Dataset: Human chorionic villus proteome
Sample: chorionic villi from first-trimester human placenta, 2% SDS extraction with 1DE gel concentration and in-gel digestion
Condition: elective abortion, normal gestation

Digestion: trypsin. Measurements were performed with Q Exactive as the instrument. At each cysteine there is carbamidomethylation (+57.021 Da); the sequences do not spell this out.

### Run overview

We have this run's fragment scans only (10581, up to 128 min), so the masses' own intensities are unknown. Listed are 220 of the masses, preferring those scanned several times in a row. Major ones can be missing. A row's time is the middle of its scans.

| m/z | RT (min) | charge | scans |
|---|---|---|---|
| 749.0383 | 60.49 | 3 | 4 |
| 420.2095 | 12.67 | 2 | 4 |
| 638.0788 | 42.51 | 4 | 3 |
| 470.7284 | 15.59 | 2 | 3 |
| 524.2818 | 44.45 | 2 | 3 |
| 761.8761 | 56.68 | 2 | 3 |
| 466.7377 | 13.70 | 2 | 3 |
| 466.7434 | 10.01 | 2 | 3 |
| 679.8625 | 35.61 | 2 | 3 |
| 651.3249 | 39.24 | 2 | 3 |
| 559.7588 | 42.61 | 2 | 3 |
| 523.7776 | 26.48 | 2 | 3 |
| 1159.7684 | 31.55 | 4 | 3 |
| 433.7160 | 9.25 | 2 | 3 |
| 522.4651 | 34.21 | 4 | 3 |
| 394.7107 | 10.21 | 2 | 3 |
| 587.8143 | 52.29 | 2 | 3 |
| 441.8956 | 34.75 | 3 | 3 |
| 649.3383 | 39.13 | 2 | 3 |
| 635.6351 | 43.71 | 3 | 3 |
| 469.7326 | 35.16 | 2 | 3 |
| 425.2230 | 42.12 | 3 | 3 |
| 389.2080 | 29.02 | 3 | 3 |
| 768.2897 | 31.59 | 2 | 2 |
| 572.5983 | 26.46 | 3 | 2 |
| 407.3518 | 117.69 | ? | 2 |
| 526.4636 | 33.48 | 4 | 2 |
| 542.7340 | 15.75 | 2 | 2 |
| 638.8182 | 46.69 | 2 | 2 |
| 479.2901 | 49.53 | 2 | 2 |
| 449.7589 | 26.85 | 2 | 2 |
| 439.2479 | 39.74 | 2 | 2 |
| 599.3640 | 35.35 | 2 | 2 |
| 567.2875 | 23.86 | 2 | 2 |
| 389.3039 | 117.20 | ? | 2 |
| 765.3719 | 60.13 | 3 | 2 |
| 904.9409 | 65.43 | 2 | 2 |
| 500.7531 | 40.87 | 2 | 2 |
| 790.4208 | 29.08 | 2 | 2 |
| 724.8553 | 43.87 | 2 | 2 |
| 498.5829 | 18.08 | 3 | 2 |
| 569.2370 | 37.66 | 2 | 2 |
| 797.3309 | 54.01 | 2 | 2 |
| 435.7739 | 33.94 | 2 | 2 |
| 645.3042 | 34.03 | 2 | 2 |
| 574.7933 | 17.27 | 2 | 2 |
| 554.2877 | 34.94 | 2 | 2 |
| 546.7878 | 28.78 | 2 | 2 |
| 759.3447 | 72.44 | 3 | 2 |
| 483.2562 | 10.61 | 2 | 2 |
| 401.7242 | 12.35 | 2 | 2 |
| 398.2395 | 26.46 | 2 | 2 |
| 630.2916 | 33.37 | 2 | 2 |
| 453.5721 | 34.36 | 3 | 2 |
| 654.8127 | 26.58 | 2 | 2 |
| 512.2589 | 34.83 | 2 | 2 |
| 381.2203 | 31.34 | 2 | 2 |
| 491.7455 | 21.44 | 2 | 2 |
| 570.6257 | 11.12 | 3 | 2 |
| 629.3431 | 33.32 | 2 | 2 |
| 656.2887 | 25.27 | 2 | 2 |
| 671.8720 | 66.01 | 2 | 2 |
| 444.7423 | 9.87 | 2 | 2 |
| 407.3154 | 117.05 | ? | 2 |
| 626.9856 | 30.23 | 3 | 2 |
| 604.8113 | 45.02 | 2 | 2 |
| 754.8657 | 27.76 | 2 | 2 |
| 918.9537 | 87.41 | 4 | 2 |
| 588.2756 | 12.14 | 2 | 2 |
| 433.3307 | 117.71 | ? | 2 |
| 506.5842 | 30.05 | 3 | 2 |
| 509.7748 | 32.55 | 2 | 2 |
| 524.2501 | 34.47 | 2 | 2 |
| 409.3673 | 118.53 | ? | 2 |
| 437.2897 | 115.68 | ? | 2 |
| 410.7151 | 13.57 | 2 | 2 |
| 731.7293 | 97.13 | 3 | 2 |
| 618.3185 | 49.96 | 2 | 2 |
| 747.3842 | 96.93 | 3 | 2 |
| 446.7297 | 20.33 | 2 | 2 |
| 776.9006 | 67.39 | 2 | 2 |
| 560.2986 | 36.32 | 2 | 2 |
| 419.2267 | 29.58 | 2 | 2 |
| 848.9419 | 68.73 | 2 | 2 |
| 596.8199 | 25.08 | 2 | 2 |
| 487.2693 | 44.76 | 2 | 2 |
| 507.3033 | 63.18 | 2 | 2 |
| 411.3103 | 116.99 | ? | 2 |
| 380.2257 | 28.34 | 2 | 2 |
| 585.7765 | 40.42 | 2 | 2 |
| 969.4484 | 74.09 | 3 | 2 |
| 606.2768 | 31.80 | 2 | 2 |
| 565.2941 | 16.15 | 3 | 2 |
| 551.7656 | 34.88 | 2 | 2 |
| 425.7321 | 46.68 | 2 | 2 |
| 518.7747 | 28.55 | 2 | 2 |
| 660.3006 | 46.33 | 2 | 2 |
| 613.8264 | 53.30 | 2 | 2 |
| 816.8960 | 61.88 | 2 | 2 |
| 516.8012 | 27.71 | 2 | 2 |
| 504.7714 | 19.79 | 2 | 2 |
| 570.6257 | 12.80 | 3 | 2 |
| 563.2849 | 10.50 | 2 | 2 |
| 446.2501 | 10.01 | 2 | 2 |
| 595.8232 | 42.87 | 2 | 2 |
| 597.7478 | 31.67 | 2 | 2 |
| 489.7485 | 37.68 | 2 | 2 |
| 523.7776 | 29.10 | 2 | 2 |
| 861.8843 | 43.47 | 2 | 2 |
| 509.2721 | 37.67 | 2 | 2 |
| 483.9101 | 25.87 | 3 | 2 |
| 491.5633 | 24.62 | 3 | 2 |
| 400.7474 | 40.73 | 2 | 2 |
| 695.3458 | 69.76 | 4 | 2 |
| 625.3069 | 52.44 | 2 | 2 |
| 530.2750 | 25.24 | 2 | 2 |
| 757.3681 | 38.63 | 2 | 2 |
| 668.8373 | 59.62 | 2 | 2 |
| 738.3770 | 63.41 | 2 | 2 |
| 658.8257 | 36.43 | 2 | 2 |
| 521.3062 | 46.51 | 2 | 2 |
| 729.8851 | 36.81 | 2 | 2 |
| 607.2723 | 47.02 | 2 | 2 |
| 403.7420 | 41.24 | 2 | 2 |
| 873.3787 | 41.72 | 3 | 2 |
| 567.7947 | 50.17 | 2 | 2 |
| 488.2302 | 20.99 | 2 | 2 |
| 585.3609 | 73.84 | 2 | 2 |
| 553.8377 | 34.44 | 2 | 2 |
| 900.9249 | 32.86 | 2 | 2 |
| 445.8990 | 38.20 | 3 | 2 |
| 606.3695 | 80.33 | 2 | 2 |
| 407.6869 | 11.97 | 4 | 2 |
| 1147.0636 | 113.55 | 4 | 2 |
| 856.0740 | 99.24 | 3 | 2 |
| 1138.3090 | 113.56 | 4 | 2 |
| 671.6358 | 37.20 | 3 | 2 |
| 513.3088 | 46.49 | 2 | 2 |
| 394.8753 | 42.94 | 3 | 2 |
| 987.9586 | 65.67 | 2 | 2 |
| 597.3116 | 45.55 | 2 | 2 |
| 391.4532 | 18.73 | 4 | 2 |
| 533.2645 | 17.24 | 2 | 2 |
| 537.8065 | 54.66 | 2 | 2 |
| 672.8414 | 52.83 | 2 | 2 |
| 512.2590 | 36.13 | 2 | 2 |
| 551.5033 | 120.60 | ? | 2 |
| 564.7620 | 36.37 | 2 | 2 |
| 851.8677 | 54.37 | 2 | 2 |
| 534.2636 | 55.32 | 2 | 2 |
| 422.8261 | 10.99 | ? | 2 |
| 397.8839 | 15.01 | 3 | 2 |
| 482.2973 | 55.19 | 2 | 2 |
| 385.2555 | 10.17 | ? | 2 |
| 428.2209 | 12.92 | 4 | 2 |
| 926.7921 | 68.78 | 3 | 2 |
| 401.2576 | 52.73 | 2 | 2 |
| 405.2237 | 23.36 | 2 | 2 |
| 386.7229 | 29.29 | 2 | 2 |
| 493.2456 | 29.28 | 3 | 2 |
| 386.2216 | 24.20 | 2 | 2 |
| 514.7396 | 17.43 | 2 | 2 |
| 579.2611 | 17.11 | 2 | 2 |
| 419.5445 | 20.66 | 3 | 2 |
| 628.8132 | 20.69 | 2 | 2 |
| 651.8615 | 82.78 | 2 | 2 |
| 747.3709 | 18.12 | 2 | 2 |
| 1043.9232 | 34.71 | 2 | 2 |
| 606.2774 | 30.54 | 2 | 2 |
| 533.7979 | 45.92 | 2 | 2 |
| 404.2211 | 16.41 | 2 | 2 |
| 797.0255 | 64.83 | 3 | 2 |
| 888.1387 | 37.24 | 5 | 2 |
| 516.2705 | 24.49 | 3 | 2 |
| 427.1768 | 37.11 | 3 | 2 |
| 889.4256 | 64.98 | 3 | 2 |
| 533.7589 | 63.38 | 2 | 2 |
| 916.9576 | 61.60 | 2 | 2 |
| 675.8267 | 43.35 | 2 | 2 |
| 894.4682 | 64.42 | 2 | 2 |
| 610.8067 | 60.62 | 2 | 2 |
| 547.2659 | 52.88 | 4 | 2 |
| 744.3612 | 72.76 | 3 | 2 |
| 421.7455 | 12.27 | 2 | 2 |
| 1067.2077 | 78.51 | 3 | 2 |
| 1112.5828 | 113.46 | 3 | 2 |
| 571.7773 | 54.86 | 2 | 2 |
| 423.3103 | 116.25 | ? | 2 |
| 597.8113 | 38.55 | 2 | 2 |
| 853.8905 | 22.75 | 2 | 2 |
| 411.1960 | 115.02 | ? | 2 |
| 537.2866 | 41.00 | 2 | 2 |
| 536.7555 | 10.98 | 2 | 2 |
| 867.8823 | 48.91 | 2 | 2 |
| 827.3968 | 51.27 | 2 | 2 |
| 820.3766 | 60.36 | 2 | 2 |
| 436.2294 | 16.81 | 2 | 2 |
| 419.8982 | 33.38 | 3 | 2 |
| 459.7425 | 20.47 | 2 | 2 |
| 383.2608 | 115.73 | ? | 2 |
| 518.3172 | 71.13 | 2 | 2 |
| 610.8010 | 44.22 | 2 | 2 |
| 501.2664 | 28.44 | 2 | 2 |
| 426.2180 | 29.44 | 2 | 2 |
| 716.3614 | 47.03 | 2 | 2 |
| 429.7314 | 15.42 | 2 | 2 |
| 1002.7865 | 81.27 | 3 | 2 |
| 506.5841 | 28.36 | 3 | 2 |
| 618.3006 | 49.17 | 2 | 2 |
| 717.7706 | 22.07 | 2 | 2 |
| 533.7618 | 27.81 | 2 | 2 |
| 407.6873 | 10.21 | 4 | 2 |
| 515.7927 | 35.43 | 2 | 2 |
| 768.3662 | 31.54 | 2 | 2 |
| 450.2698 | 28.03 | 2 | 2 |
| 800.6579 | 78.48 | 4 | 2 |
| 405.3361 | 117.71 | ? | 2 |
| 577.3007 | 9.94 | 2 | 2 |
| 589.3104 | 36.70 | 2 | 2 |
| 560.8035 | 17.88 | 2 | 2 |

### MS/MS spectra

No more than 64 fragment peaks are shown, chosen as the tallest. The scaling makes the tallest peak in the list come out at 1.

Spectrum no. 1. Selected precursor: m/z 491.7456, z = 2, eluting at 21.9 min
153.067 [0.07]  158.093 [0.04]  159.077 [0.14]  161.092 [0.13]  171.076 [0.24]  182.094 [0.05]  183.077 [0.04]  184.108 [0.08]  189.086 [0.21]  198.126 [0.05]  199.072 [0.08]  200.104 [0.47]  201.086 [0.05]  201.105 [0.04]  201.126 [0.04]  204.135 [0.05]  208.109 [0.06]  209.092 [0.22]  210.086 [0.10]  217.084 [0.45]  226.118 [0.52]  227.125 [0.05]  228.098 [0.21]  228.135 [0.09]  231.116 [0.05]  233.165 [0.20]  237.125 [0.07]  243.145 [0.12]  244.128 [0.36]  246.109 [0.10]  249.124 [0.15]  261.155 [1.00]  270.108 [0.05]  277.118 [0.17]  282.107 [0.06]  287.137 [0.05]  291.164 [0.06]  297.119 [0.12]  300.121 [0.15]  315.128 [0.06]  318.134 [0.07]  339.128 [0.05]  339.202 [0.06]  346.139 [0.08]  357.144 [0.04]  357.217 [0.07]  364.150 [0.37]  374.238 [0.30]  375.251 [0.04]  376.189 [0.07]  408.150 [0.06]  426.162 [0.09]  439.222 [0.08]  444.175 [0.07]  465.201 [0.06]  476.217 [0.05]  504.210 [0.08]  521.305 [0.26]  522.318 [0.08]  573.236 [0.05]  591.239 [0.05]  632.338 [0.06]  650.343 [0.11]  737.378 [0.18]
Possible sequences:
1) SGTSEFLNK [0.99]
What each peak is: 261.16 y2, 374.24 y3, 521.31 y4, 650.34 y5, 737.38 y6, 246.11 b3, 243.15 y2-H2O, 244.13 y2-NH3, 632.34 y5-H2O, 439.22 y8-H2O++, 228.10 b3-H2O, 315.13 b4-H2O, 444.18 b5-H2O, 591.24 b6-H2O, 346.14 SEF-H2O internal, 364.15 SEF internal

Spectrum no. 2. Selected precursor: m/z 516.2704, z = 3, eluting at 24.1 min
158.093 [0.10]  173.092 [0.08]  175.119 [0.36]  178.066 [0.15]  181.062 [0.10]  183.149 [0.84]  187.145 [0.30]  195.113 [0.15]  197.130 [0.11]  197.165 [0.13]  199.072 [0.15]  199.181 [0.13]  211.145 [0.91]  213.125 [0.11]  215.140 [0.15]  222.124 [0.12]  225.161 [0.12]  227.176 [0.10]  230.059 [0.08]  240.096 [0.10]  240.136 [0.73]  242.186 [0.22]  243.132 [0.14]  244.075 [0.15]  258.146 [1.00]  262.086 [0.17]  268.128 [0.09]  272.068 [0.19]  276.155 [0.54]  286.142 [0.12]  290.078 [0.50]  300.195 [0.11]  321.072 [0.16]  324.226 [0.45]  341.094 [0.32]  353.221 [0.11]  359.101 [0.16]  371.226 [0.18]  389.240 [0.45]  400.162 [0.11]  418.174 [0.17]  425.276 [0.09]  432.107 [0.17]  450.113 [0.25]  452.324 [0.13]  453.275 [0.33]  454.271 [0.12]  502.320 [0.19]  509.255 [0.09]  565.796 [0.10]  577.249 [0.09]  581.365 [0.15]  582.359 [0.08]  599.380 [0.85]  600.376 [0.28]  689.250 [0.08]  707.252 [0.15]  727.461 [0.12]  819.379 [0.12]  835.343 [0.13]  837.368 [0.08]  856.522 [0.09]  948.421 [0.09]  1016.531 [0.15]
Possible sequences:
1) LKECCEKPLLEK [0.99]
What each peak is: 276.16 y2, 389.24 y3, 502.32 y4, 599.38 y5, 300.20 y5++, 727.46 y6, 856.52 y7, 1016.53 y8, 242.19 b2, 371.23 b3, 948.42 b7, 258.15 y2-H2O, 581.37 y5-H2O, 582.36 y5-NH3, 225.16 b2-NH3, 353.22 b3-H2O, 324.23 PLL internal, 400.16 KEC-H2O internal, 418.17 KEC internal, 450.11 ECC internal, 452.32 KPLL internal

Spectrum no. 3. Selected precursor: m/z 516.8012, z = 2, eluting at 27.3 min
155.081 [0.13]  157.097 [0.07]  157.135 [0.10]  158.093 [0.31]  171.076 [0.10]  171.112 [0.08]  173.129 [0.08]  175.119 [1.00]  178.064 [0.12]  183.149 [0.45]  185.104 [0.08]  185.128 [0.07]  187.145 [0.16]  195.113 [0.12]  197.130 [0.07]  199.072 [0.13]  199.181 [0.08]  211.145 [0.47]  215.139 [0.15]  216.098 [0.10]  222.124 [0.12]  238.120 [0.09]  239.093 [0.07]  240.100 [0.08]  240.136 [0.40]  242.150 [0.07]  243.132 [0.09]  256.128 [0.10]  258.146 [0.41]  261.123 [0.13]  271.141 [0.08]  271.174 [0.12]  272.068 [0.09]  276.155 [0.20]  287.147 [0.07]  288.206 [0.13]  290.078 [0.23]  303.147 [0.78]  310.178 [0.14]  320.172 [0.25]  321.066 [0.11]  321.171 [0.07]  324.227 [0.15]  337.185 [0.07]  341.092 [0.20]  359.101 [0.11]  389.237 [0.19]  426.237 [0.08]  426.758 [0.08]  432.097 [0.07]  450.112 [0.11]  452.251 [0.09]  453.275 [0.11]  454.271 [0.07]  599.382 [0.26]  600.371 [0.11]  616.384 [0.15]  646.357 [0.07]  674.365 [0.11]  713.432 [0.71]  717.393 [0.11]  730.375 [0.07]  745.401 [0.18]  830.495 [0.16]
Possible sequences:
1) YRPGTVALR [0.98]
What each peak is: 175.12 y1, 288.21 y2, 616.38 y6, 713.43 y7, 320.17 b2, 674.37 b6, 745.40 b7, 158.09 y1-NH3, 271.17 y2-NH3, 426.76 y8-NH3++, 303.15 b2-NH3, 238.12 PGT-H2O internal, 240.14 GTV-H2O internal, 256.13 PGT internal, 258.15 GTV internal, 426.24 PGTVA internal

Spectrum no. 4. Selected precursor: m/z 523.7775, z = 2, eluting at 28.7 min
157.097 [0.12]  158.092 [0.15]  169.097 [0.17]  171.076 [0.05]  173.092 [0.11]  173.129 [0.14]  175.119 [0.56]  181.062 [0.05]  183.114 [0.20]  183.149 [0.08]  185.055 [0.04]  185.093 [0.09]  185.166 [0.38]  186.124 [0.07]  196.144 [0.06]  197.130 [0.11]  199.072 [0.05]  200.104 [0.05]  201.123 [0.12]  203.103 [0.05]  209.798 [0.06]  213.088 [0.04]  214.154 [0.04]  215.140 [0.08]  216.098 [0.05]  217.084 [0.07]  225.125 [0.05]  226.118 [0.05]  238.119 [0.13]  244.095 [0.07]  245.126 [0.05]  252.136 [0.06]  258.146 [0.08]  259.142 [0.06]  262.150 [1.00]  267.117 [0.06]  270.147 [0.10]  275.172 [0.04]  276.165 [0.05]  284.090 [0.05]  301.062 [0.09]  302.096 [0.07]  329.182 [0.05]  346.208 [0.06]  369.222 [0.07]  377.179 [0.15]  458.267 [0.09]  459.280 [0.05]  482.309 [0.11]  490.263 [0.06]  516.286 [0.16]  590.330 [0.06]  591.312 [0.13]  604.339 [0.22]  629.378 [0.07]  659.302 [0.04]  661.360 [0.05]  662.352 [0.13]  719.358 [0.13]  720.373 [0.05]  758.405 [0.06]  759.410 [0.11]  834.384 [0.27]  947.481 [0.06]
Possible sequences:
1) VIDDTNITR [0.99]
What each peak is: 175.12 y1, 276.17 y2, 604.34 y5, 719.36 y6, 834.38 y7, 947.48 y8, 158.09 y1-NH3, 259.14 y2-NH3, 185.17 a2, 329.18 TNI internal

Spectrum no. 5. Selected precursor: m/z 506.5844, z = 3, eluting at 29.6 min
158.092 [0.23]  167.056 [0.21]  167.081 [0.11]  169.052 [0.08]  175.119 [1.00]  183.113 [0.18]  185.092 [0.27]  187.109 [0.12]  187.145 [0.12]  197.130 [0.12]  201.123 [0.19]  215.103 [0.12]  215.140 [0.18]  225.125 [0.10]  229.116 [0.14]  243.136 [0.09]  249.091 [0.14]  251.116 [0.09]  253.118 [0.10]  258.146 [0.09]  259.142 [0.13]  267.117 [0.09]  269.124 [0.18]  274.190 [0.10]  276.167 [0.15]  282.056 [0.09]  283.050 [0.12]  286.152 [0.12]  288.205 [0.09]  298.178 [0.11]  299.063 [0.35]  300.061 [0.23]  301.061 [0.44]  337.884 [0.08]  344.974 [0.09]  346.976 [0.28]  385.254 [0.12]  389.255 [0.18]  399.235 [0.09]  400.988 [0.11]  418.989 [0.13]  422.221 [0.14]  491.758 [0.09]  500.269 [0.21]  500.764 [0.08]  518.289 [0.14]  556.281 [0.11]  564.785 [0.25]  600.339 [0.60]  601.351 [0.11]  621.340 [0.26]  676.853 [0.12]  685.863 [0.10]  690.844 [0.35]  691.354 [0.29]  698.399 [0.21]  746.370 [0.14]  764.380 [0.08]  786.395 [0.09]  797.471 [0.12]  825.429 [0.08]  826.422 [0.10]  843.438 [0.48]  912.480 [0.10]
Possible sequences:
1) M[+15.9949]ELERPGGNEITR [0.99]
What each peak is: 175.12 y1, 276.17 y2, 389.26 y3, 518.29 y4, 746.37 y7, 843.44 y8, 422.22 y8++, 500.27 y9++, 564.79 y10++, 621.34 y11++, 685.86 y12++, 158.09 y1-NH3, 259.14 y2-NH3, 825.43 y8-H2O, 491.76 y9-NH3++, 556.28 y10-NH3++, 676.85 y12-H2O++, 249.09 a2, 399.24 LER internal

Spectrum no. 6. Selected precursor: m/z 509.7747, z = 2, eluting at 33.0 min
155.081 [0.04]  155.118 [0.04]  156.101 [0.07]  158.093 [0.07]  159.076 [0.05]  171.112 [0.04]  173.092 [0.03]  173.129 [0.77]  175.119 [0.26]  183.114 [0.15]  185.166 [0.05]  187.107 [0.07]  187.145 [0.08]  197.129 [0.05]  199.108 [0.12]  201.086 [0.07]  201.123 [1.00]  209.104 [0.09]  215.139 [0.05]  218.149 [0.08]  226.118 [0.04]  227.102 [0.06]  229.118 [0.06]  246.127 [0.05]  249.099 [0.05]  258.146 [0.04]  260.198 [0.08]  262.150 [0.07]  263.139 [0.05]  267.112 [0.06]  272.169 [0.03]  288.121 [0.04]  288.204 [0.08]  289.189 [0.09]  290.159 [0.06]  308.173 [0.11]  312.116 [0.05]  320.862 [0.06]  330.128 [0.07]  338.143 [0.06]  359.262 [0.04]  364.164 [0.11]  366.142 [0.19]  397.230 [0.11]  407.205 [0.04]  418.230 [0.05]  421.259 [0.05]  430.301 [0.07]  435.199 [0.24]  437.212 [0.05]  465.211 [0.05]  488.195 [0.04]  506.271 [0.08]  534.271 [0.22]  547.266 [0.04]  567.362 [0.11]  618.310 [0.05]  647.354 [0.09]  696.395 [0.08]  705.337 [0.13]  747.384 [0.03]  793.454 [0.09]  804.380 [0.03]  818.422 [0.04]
Possible sequences:
1) SLLSAEEAAK [0.99]
What each peak is: 218.15 y2, 289.19 y3, 418.23 y4, 547.27 y5, 618.31 y6, 705.34 y7, 818.42 y8, 201.12 b2, 183.11 b2-H2O, 173.13 a2, 312.12 AEE-H2O internal, 330.13 AEE internal

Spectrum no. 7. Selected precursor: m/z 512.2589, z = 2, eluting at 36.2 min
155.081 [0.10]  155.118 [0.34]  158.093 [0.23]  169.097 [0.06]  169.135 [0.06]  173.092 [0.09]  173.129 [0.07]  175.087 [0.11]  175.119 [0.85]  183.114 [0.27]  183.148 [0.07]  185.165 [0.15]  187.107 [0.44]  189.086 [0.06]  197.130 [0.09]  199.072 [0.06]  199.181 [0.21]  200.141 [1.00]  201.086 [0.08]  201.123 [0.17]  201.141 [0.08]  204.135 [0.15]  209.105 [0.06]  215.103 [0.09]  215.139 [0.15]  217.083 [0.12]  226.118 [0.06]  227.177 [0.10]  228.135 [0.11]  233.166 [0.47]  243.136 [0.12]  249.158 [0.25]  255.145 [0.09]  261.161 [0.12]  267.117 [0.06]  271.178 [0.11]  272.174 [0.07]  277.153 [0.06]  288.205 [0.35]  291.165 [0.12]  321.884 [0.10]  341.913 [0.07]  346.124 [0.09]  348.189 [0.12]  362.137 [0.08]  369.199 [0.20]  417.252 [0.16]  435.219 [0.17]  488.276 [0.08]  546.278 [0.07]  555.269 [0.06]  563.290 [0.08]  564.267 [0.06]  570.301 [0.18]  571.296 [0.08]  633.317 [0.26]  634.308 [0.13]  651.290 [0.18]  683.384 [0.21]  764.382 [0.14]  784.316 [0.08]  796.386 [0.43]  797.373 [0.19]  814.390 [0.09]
Possible sequences:
1) NIYSEELR [0.99]
What each peak is: 175.12 y1, 288.21 y2, 417.25 y3, 546.28 y4, 633.32 y5, 796.39 y6, 228.14 b2, 158.09 y1-NH3, 271.18 y2-NH3, 200.14 a2, 346.12 SEE internal
Probably co-isolated: FLLSESGSGK (2+), giving 204.14 y2, 261.16 b2, 291.17 y3, 348.19 y4, 435.22 y5, 564.27 y6, 764.38 y8

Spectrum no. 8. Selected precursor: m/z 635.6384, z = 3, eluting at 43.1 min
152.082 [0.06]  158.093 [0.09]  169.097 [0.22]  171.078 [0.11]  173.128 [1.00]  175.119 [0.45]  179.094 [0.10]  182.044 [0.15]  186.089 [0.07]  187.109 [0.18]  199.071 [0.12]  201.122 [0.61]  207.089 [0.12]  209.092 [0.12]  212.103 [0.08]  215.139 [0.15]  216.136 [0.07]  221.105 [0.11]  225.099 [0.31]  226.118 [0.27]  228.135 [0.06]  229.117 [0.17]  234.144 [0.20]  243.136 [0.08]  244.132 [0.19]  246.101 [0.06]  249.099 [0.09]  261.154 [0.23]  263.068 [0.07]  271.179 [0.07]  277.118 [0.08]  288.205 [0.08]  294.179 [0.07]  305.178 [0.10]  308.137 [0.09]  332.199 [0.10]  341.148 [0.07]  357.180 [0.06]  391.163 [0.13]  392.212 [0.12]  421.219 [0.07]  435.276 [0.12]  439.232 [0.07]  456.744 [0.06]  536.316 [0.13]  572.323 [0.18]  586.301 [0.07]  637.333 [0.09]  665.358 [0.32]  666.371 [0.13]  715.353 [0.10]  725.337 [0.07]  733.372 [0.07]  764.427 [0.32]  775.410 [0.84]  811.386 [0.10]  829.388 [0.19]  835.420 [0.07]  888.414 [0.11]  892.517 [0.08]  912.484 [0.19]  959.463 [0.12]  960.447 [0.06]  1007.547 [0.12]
Possible sequences:
1) SLLEGQEDHYNNLSASK [0.90]
What each peak is: 234.14 y2, 305.18 y3, 392.21 y4, 733.37 y7, 201.12 b2, 216.14 y2-H2O, 173.13 a2

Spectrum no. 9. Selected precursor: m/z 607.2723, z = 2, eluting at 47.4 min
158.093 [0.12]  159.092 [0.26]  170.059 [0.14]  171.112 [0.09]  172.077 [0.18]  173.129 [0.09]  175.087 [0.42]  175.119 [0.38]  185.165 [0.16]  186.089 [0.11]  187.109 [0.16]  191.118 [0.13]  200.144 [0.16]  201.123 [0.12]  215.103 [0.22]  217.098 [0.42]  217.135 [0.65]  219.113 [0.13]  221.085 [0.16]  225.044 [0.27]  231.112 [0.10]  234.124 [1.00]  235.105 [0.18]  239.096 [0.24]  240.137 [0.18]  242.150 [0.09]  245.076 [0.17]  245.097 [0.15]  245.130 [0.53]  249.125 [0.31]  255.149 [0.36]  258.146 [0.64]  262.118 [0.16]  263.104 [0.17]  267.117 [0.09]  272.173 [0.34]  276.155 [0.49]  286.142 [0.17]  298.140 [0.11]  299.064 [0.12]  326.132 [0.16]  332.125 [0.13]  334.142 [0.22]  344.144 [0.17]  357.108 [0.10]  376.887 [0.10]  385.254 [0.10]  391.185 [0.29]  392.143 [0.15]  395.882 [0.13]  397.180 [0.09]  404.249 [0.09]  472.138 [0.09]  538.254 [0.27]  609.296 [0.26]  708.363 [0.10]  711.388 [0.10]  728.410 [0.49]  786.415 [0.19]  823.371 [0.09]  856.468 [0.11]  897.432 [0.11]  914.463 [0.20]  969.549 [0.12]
Possible sequences:
1) NFEDVAFDEK [0.99]
What each peak is: 276.16 y2, 391.19 y3, 538.25 y4, 609.30 y5, 708.36 y6, 262.12 b2, 823.37 b7, 258.15 y2-H2O, 245.10 b2-NH3, 234.12 a2, 286.14 DVA internal, 334.14 AFD internal

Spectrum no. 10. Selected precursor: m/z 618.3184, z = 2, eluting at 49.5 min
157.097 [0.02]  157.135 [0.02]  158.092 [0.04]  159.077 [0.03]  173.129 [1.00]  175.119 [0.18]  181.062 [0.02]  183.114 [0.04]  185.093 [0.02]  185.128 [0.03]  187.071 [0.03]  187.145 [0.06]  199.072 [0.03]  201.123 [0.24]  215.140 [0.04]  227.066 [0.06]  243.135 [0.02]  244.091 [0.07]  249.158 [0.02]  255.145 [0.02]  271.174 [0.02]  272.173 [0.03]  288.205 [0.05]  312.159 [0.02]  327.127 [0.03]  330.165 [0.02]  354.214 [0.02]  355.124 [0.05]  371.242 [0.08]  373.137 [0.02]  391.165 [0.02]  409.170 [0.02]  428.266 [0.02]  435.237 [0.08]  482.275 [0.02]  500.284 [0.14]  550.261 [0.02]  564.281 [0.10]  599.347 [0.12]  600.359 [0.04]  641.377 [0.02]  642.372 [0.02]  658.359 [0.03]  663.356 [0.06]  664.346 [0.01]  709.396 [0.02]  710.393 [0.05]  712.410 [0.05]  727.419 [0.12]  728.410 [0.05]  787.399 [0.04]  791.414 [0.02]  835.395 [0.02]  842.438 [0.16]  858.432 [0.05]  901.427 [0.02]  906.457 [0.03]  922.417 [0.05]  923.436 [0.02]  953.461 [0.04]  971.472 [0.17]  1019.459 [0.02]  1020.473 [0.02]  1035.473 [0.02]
Possible sequences:
1) SILAETEGM[+15.9949]LR [0.98]
What each peak is: 175.12 y1, 288.21 y2, 435.24 y3, 922.42 y8, 201.12 b2, 158.09 y1-NH3, 271.17 y2-NH3, 371.24 y3-CH4SO, 858.43 y8-CH4SO, 183.11 b2-H2O, 173.13 a2, 157.14 LA-CO internal, 159.08 EG-CO internal, 185.13 LA internal, 187.07 EG internal

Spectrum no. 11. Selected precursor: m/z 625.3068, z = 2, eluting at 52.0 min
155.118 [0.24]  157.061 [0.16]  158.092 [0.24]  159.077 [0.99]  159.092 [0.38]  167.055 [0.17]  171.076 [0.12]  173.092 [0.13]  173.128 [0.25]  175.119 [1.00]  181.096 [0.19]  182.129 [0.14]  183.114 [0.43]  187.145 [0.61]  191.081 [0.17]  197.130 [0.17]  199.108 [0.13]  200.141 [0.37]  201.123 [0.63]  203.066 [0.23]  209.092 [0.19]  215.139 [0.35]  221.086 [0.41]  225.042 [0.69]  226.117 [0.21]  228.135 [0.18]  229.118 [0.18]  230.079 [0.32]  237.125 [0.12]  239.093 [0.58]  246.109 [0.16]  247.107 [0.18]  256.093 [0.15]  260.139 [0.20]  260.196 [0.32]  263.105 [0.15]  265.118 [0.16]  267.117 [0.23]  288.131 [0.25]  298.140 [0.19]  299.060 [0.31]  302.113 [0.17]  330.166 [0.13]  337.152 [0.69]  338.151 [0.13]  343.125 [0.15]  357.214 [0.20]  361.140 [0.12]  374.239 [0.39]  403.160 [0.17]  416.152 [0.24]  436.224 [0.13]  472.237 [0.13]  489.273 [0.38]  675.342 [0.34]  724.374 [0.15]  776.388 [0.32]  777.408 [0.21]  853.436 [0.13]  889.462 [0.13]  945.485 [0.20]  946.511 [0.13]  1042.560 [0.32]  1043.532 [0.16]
Possible sequences:
1) SASDLTWDNLK [0.99]
What each peak is: 260.20 y2, 374.24 y3, 489.27 y4, 675.34 y5, 776.39 y6, 889.46 y7, 159.08 b2, 246.11 b3, 361.14 b4, 357.21 y3-NH3, 472.24 y4-NH3, 343.13 b4-H2O, 330.17 DLT internal, 403.16 TWD internal, 159.09 Imm-W

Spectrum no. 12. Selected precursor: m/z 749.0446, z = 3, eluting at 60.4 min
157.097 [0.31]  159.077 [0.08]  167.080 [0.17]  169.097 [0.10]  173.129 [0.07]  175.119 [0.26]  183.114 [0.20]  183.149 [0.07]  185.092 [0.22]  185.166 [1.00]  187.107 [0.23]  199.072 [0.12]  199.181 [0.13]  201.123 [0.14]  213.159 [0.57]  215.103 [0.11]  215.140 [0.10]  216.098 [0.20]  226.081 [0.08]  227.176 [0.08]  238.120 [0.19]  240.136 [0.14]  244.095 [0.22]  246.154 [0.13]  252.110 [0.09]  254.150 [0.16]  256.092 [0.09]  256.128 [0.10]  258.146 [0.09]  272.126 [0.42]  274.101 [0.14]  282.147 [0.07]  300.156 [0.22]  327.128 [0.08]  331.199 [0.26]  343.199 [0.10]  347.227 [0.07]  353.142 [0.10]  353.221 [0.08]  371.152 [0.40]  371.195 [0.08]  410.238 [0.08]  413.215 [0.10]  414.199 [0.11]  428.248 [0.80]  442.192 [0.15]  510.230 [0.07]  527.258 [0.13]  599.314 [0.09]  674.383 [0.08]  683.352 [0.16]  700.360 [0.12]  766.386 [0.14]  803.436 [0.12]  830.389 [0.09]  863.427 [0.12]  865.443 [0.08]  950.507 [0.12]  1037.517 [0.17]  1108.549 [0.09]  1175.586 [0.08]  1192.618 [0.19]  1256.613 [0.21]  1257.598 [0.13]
Possible sequences:
1) GVDVVVGGHSNTFLYTGNPPSK [0.90]
What each peak is: 331.20 y3, 428.25 y4, 599.31 y6, 300.16 y6++, 700.36 y7, 863.43 y8, 157.10 b2, 272.13 b3, 371.20 b4, 410.24 y4-H2O, 830.39 y16-NH3++, 683.35 b14-NH3++, 343.20 a4, 252.11 GGH internal, 282.15 PPS internal

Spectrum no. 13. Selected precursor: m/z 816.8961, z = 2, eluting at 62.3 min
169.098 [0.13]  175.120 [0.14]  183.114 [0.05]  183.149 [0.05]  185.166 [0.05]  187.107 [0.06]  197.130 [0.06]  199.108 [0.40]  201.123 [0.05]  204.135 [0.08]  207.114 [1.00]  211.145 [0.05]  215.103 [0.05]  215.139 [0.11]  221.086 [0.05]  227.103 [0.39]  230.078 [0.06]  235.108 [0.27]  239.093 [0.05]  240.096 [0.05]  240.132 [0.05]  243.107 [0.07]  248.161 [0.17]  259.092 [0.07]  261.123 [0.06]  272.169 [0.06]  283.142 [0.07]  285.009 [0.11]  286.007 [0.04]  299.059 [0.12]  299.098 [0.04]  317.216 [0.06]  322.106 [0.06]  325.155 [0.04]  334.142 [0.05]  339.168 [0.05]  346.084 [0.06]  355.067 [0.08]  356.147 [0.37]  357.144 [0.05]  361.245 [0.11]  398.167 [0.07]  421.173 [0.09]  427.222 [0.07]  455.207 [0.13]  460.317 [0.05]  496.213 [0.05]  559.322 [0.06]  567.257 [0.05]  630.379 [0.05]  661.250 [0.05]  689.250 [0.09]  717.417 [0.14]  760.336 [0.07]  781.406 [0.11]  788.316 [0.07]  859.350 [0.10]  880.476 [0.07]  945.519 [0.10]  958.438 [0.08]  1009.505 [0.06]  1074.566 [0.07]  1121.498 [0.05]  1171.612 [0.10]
Possible sequences:
1) SFYPEEVSSM[+15.9949]VLTK [0.99]
What each peak is: 248.16 y2, 361.25 y3, 460.32 y4, 781.41 y7, 880.48 y8, 1009.51 y9, 235.11 b2, 398.17 b3, 630.38 y6-CH4SO, 717.42 y7-CH4SO, 945.52 y9-CH4SO, 1074.57 y10-CH4SO, 1171.61 y11-CH4SO, 207.11 a2, 322.11 SSM[+15.9949] internal, 334.14 SM[+15.9949]V internal, 421.17 VSSM[+15.9949] internal

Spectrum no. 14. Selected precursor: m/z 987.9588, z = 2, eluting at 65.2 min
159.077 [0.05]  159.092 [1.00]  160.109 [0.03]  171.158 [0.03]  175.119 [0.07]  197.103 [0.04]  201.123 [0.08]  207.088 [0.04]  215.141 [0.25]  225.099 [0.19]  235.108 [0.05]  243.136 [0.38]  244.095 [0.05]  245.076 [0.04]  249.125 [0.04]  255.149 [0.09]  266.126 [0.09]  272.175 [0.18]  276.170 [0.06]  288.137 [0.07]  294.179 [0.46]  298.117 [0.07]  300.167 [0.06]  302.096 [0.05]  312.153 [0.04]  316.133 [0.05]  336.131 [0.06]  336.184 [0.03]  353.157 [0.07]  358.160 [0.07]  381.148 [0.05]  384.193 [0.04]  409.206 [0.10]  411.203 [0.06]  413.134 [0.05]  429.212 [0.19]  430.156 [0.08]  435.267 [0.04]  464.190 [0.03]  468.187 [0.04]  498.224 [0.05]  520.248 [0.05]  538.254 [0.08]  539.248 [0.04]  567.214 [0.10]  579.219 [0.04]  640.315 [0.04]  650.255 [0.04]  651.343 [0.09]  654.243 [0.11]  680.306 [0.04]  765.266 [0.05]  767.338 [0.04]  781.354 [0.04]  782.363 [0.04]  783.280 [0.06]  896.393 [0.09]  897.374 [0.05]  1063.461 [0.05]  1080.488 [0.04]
Possible sequences:
1) IEWLESHQDADIEDFK [0.90]
What each peak is: 294.18 y2, 409.21 y3, 538.25 y4, 651.34 y5, 1080.49 y9, 243.14 b2, 429.21 b3, 276.17 y2-H2O, 520.25 y4-H2O, 1063.46 y9-NH3, 411.20 b3-H2O, 215.14 a2, 197.10 SH-CO internal, 207.09 SH-H2O internal, 225.10 SH internal, 244.10 QD internal, 245.08 ED internal, 266.13 HQ internal, 353.16 SHQ internal, 358.16 DIE internal, 430.16 QDAD internal, 468.19 SHQD internal, 159.09 Imm-W

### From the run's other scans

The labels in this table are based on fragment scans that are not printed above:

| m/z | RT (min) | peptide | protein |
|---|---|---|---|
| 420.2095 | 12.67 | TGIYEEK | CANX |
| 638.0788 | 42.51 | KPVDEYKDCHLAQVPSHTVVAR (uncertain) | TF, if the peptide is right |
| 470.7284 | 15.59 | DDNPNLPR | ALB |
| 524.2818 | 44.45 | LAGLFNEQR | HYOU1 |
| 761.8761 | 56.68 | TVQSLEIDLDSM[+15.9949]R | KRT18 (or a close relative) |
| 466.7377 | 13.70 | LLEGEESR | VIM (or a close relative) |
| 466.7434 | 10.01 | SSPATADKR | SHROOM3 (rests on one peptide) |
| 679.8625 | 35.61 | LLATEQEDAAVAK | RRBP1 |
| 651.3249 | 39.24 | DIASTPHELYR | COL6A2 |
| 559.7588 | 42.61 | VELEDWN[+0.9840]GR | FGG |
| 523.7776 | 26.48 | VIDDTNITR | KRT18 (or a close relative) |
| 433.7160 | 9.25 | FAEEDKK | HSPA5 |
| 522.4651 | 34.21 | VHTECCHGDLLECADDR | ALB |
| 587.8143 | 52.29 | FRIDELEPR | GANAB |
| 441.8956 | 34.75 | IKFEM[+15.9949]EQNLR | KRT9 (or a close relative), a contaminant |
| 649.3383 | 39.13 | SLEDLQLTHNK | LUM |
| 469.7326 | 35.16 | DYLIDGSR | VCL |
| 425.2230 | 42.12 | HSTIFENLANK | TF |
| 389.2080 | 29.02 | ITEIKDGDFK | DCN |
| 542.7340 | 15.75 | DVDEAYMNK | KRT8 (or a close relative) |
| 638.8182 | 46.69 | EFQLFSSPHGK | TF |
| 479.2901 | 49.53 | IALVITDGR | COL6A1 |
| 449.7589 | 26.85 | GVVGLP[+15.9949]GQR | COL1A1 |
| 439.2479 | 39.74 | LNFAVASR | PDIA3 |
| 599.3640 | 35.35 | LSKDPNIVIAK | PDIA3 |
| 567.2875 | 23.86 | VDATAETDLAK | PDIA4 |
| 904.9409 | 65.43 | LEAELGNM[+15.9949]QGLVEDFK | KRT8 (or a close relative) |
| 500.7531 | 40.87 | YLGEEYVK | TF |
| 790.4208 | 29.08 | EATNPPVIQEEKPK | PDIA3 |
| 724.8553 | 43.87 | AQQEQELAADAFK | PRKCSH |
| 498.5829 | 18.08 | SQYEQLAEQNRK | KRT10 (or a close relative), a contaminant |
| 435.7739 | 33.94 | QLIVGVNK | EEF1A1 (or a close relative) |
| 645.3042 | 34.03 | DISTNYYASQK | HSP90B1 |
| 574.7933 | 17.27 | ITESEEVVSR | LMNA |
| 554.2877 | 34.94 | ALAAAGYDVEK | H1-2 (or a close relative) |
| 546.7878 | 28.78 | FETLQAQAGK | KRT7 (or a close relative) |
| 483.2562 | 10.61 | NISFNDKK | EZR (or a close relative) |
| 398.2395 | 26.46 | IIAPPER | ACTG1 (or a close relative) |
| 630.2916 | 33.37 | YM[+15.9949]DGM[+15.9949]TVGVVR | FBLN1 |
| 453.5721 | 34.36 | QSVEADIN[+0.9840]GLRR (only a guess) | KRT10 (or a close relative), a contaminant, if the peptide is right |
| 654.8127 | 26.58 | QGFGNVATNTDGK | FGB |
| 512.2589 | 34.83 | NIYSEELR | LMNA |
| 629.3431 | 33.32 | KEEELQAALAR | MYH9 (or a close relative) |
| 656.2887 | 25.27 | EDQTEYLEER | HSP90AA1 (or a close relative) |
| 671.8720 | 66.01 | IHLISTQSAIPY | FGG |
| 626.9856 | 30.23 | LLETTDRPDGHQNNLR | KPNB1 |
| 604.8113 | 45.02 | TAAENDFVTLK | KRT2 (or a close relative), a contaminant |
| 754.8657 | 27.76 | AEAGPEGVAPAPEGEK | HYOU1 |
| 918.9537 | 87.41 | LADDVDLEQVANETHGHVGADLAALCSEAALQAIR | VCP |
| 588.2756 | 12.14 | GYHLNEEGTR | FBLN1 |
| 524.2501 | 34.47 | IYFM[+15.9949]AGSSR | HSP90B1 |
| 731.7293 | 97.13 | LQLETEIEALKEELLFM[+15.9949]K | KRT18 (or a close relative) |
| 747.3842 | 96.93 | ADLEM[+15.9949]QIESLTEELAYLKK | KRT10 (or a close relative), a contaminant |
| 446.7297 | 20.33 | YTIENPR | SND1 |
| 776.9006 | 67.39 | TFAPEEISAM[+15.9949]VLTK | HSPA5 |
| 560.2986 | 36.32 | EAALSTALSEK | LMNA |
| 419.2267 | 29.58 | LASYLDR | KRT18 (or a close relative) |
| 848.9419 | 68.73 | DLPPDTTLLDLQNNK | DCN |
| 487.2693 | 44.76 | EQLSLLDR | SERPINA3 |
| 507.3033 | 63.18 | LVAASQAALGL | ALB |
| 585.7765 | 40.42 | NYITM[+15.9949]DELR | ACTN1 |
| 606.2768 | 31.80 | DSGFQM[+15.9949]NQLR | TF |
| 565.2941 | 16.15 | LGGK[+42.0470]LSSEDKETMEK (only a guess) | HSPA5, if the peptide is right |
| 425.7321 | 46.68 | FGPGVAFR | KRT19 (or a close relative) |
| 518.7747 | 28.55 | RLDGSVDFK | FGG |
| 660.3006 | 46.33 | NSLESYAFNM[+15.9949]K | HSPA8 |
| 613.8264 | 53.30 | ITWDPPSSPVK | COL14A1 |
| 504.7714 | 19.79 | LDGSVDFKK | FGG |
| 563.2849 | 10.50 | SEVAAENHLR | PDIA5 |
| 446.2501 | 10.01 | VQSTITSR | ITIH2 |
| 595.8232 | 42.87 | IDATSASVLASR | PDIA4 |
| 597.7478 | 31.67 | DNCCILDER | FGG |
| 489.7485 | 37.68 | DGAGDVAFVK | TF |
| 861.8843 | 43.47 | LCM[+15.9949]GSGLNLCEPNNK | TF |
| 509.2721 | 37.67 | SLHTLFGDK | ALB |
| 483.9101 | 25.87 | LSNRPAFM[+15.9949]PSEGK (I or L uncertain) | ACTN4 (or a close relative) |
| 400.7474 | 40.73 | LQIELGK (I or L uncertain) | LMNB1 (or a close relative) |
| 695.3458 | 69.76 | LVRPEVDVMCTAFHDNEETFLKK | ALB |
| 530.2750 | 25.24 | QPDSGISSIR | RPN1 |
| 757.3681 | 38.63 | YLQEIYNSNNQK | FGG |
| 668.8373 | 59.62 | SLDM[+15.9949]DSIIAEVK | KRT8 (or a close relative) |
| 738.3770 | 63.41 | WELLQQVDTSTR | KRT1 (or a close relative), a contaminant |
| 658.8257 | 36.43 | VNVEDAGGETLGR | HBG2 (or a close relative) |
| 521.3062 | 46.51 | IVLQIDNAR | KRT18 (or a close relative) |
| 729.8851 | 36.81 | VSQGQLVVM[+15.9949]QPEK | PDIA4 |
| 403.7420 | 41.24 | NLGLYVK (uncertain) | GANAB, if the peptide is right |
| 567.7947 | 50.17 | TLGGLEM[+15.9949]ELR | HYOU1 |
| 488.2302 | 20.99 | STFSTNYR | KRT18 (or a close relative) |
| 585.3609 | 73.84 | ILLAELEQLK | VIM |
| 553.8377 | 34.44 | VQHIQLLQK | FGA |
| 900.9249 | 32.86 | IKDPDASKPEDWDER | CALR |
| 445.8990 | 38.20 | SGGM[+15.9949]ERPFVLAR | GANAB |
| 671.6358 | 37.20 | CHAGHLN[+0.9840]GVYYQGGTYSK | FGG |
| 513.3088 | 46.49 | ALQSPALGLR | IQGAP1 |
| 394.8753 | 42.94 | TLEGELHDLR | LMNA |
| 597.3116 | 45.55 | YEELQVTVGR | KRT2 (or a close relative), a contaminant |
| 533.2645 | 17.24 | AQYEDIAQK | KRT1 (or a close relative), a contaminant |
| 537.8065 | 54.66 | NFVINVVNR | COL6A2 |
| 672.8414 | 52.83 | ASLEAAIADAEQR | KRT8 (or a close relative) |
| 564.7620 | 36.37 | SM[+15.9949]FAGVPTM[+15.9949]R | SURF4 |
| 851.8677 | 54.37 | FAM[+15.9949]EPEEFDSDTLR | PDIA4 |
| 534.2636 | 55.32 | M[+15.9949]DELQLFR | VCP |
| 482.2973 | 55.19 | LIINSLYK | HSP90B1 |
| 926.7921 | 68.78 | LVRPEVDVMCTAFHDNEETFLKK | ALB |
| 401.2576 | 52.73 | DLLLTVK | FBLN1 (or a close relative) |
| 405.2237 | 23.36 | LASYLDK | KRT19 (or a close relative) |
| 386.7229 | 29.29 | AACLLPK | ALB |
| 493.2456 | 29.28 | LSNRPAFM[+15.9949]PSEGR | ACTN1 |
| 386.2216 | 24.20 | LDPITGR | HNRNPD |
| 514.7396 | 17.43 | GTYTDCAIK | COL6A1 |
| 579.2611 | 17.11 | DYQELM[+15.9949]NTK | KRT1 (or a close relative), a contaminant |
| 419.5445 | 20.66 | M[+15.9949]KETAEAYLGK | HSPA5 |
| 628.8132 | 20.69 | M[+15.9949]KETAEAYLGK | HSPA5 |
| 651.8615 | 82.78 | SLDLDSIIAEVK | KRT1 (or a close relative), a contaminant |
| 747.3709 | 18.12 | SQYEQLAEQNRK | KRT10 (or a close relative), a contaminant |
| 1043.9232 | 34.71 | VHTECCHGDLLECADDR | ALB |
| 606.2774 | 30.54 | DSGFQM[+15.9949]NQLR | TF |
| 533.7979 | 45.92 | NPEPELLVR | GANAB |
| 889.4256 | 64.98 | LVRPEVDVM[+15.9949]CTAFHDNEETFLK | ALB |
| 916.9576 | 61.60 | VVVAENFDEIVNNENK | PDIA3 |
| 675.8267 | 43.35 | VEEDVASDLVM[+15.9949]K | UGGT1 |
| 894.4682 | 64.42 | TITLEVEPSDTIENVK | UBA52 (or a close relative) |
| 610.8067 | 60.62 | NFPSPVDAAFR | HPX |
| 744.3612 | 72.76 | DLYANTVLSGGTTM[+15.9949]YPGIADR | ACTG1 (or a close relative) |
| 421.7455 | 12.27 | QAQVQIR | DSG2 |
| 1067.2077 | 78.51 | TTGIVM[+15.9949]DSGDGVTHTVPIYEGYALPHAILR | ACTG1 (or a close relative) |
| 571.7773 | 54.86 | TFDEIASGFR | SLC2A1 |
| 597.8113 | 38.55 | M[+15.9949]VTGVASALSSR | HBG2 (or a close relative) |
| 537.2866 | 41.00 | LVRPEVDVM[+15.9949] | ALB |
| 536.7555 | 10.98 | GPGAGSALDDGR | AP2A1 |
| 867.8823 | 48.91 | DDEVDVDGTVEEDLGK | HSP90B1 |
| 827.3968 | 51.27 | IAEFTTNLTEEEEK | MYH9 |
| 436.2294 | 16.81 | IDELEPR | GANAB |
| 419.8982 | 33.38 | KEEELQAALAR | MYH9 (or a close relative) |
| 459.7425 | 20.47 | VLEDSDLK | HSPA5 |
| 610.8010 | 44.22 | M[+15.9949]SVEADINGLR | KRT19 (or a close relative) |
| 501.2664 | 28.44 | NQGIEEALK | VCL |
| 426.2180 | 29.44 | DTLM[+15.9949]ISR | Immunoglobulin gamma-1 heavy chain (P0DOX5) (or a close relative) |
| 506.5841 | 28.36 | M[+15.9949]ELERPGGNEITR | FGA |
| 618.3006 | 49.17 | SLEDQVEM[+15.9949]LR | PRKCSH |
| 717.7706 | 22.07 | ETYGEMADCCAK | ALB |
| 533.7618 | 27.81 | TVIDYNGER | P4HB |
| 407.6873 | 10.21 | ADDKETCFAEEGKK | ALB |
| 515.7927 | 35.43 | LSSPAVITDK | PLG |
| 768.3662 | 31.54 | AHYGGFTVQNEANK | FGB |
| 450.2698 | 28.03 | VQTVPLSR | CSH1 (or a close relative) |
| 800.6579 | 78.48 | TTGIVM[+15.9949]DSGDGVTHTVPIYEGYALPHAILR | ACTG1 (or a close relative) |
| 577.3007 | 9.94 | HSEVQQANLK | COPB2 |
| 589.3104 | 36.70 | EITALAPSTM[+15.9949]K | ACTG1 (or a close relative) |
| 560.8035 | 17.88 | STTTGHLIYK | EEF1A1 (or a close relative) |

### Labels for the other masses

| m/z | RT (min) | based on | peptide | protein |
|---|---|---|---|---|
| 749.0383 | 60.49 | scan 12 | GVDVVVGGHSNTFLYTGNPPSK | NT5E |
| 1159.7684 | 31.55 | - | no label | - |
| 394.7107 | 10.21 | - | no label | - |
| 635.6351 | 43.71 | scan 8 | SLLEGQEDHYNNLSASK | KRT19 (or a close relative) |
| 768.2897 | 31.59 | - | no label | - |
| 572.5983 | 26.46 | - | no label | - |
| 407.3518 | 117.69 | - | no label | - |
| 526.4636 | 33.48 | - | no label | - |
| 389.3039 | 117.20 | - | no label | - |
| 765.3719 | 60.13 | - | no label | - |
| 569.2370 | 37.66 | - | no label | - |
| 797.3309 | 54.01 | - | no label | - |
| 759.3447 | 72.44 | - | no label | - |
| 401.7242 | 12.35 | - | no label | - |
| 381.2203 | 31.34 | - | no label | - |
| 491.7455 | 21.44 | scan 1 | SGTSEFLNK | HSP90B1 |
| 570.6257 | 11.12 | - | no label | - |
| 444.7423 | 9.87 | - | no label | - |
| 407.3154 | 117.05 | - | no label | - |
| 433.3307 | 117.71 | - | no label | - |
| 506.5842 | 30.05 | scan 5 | M[+15.9949]ELERPGGNEITR | FGA |
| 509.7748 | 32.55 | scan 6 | SLLSAEEAAK | SND1 |
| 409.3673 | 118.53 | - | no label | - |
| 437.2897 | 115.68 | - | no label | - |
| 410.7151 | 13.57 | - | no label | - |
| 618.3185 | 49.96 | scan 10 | SILAETEGM[+15.9949]LR | RRBP1 |
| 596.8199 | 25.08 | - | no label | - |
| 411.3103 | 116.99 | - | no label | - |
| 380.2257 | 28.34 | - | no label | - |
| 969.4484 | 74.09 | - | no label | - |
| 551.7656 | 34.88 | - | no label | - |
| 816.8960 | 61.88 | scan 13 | SFYPEEVSSM[+15.9949]VLTK | HSPA8 |
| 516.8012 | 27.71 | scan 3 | YRPGTVALR | H3C15 (or a close relative) |
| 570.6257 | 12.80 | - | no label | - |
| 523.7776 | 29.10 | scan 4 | VIDDTNITR | KRT18 (or a close relative) |
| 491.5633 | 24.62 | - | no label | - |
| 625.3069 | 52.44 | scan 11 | SASDLTWDNLK | TF |
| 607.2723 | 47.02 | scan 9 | NFEDVAFDEK | P4HB |
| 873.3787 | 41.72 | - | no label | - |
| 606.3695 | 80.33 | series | likely an ethoxylated polymer, one of a series with steps of C2H4O | - |
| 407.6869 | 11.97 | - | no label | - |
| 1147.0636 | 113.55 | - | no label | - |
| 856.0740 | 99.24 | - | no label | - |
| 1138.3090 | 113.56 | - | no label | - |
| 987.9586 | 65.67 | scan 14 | IEWLESHQDADIEDFK | HSPA5 |
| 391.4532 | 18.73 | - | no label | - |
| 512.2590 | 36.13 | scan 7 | NIYSEELR | LMNA |
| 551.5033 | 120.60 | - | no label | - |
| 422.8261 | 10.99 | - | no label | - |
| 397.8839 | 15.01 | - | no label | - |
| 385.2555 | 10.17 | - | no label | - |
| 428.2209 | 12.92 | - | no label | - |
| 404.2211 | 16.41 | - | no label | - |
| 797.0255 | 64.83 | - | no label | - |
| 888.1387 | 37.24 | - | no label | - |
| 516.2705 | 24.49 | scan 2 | LKECCEKPLLEK | ALB |
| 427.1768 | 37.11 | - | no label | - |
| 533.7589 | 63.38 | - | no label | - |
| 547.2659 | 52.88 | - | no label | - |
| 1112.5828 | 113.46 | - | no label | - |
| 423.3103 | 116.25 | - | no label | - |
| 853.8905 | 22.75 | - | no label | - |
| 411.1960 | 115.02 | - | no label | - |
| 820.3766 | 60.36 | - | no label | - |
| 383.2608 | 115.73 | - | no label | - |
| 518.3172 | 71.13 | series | likely an ethoxylated polymer, one of a series with steps of C2H4O | - |
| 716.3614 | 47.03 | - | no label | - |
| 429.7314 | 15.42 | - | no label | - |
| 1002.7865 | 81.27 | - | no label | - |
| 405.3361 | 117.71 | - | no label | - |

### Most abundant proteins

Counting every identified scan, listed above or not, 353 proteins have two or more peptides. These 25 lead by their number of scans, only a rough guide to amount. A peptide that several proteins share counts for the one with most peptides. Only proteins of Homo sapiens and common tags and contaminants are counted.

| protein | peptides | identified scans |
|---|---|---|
| Albumin (ALB, P02768) | 61 | 376 |
| Endoplasmin (HSP90B1, P14625) | 51 | 171 |
| Endoplasmic reticulum chaperone BiP (HSPA5, P11021) | 40 | 126 |
| Myosin-9 (MYH9, P35579) | 69 | 102 |
| Keratin, type II cytoskeletal 8 (KRT8, P05787) | 29 | 100 |
| Serotransferrin (TF, P02787) | 41 | 96 |
| Alpha-actinin-4 (ACTN4, O43707) | 48 | 91 |
| Keratin, type I cytoskeletal 19 (KRT19, P08727) | 31 | 85 |
| Keratin, type II cytoskeletal 1 (KRT1, P04264), a common contaminant | 36 | 80 |
| Keratin, type I cytoskeletal 18 (KRT18, P05783) | 28 | 79 |
| Clathrin heavy chain 1 (CLTC, Q00610) | 58 | 77 |
| Fibrinogen gamma chain (FGG, P02679) | 24 | 75 |
| Collagen alpha-3(VI) chain (COL6A3, P12111) | 62 | 73 |
| Prelamin-A/C (LMNA, P02545) | 37 | 72 |
| Keratin, type I cytoskeletal 10 (KRT10, P13645), a common contaminant | 28 | 69 |
| Protein disulfide-isomerase A3 (PDIA3, P30101) | 31 | 67 |
| Hypoxia up-regulated protein 1 (HYOU1, Q9Y4L1) | 42 | 66 |
| Fibronectin (FN1, P02751) | 50 | 65 |
| Neutral alpha-glucosidase AB (GANAB, Q14697) | 35 | 65 |
| Protein-glutamine gamma-glutamyltransferase 2 (TGM2, P21980) | 33 | 63 |
| Fibrinogen beta chain (FGB, P02675) | 23 | 60 |
| Protein disulfide-isomerase A4 (PDIA4, P13667) | 31 | 52 |
| Heat shock protein HSP 90-alpha (HSP90AA1, P07900) | 29 | 52 |
| Ezrin (EZR, P15311) | 33 | 51 |
| Protein disulfide-isomerase (P4HB, P07237) | 27 | 51 |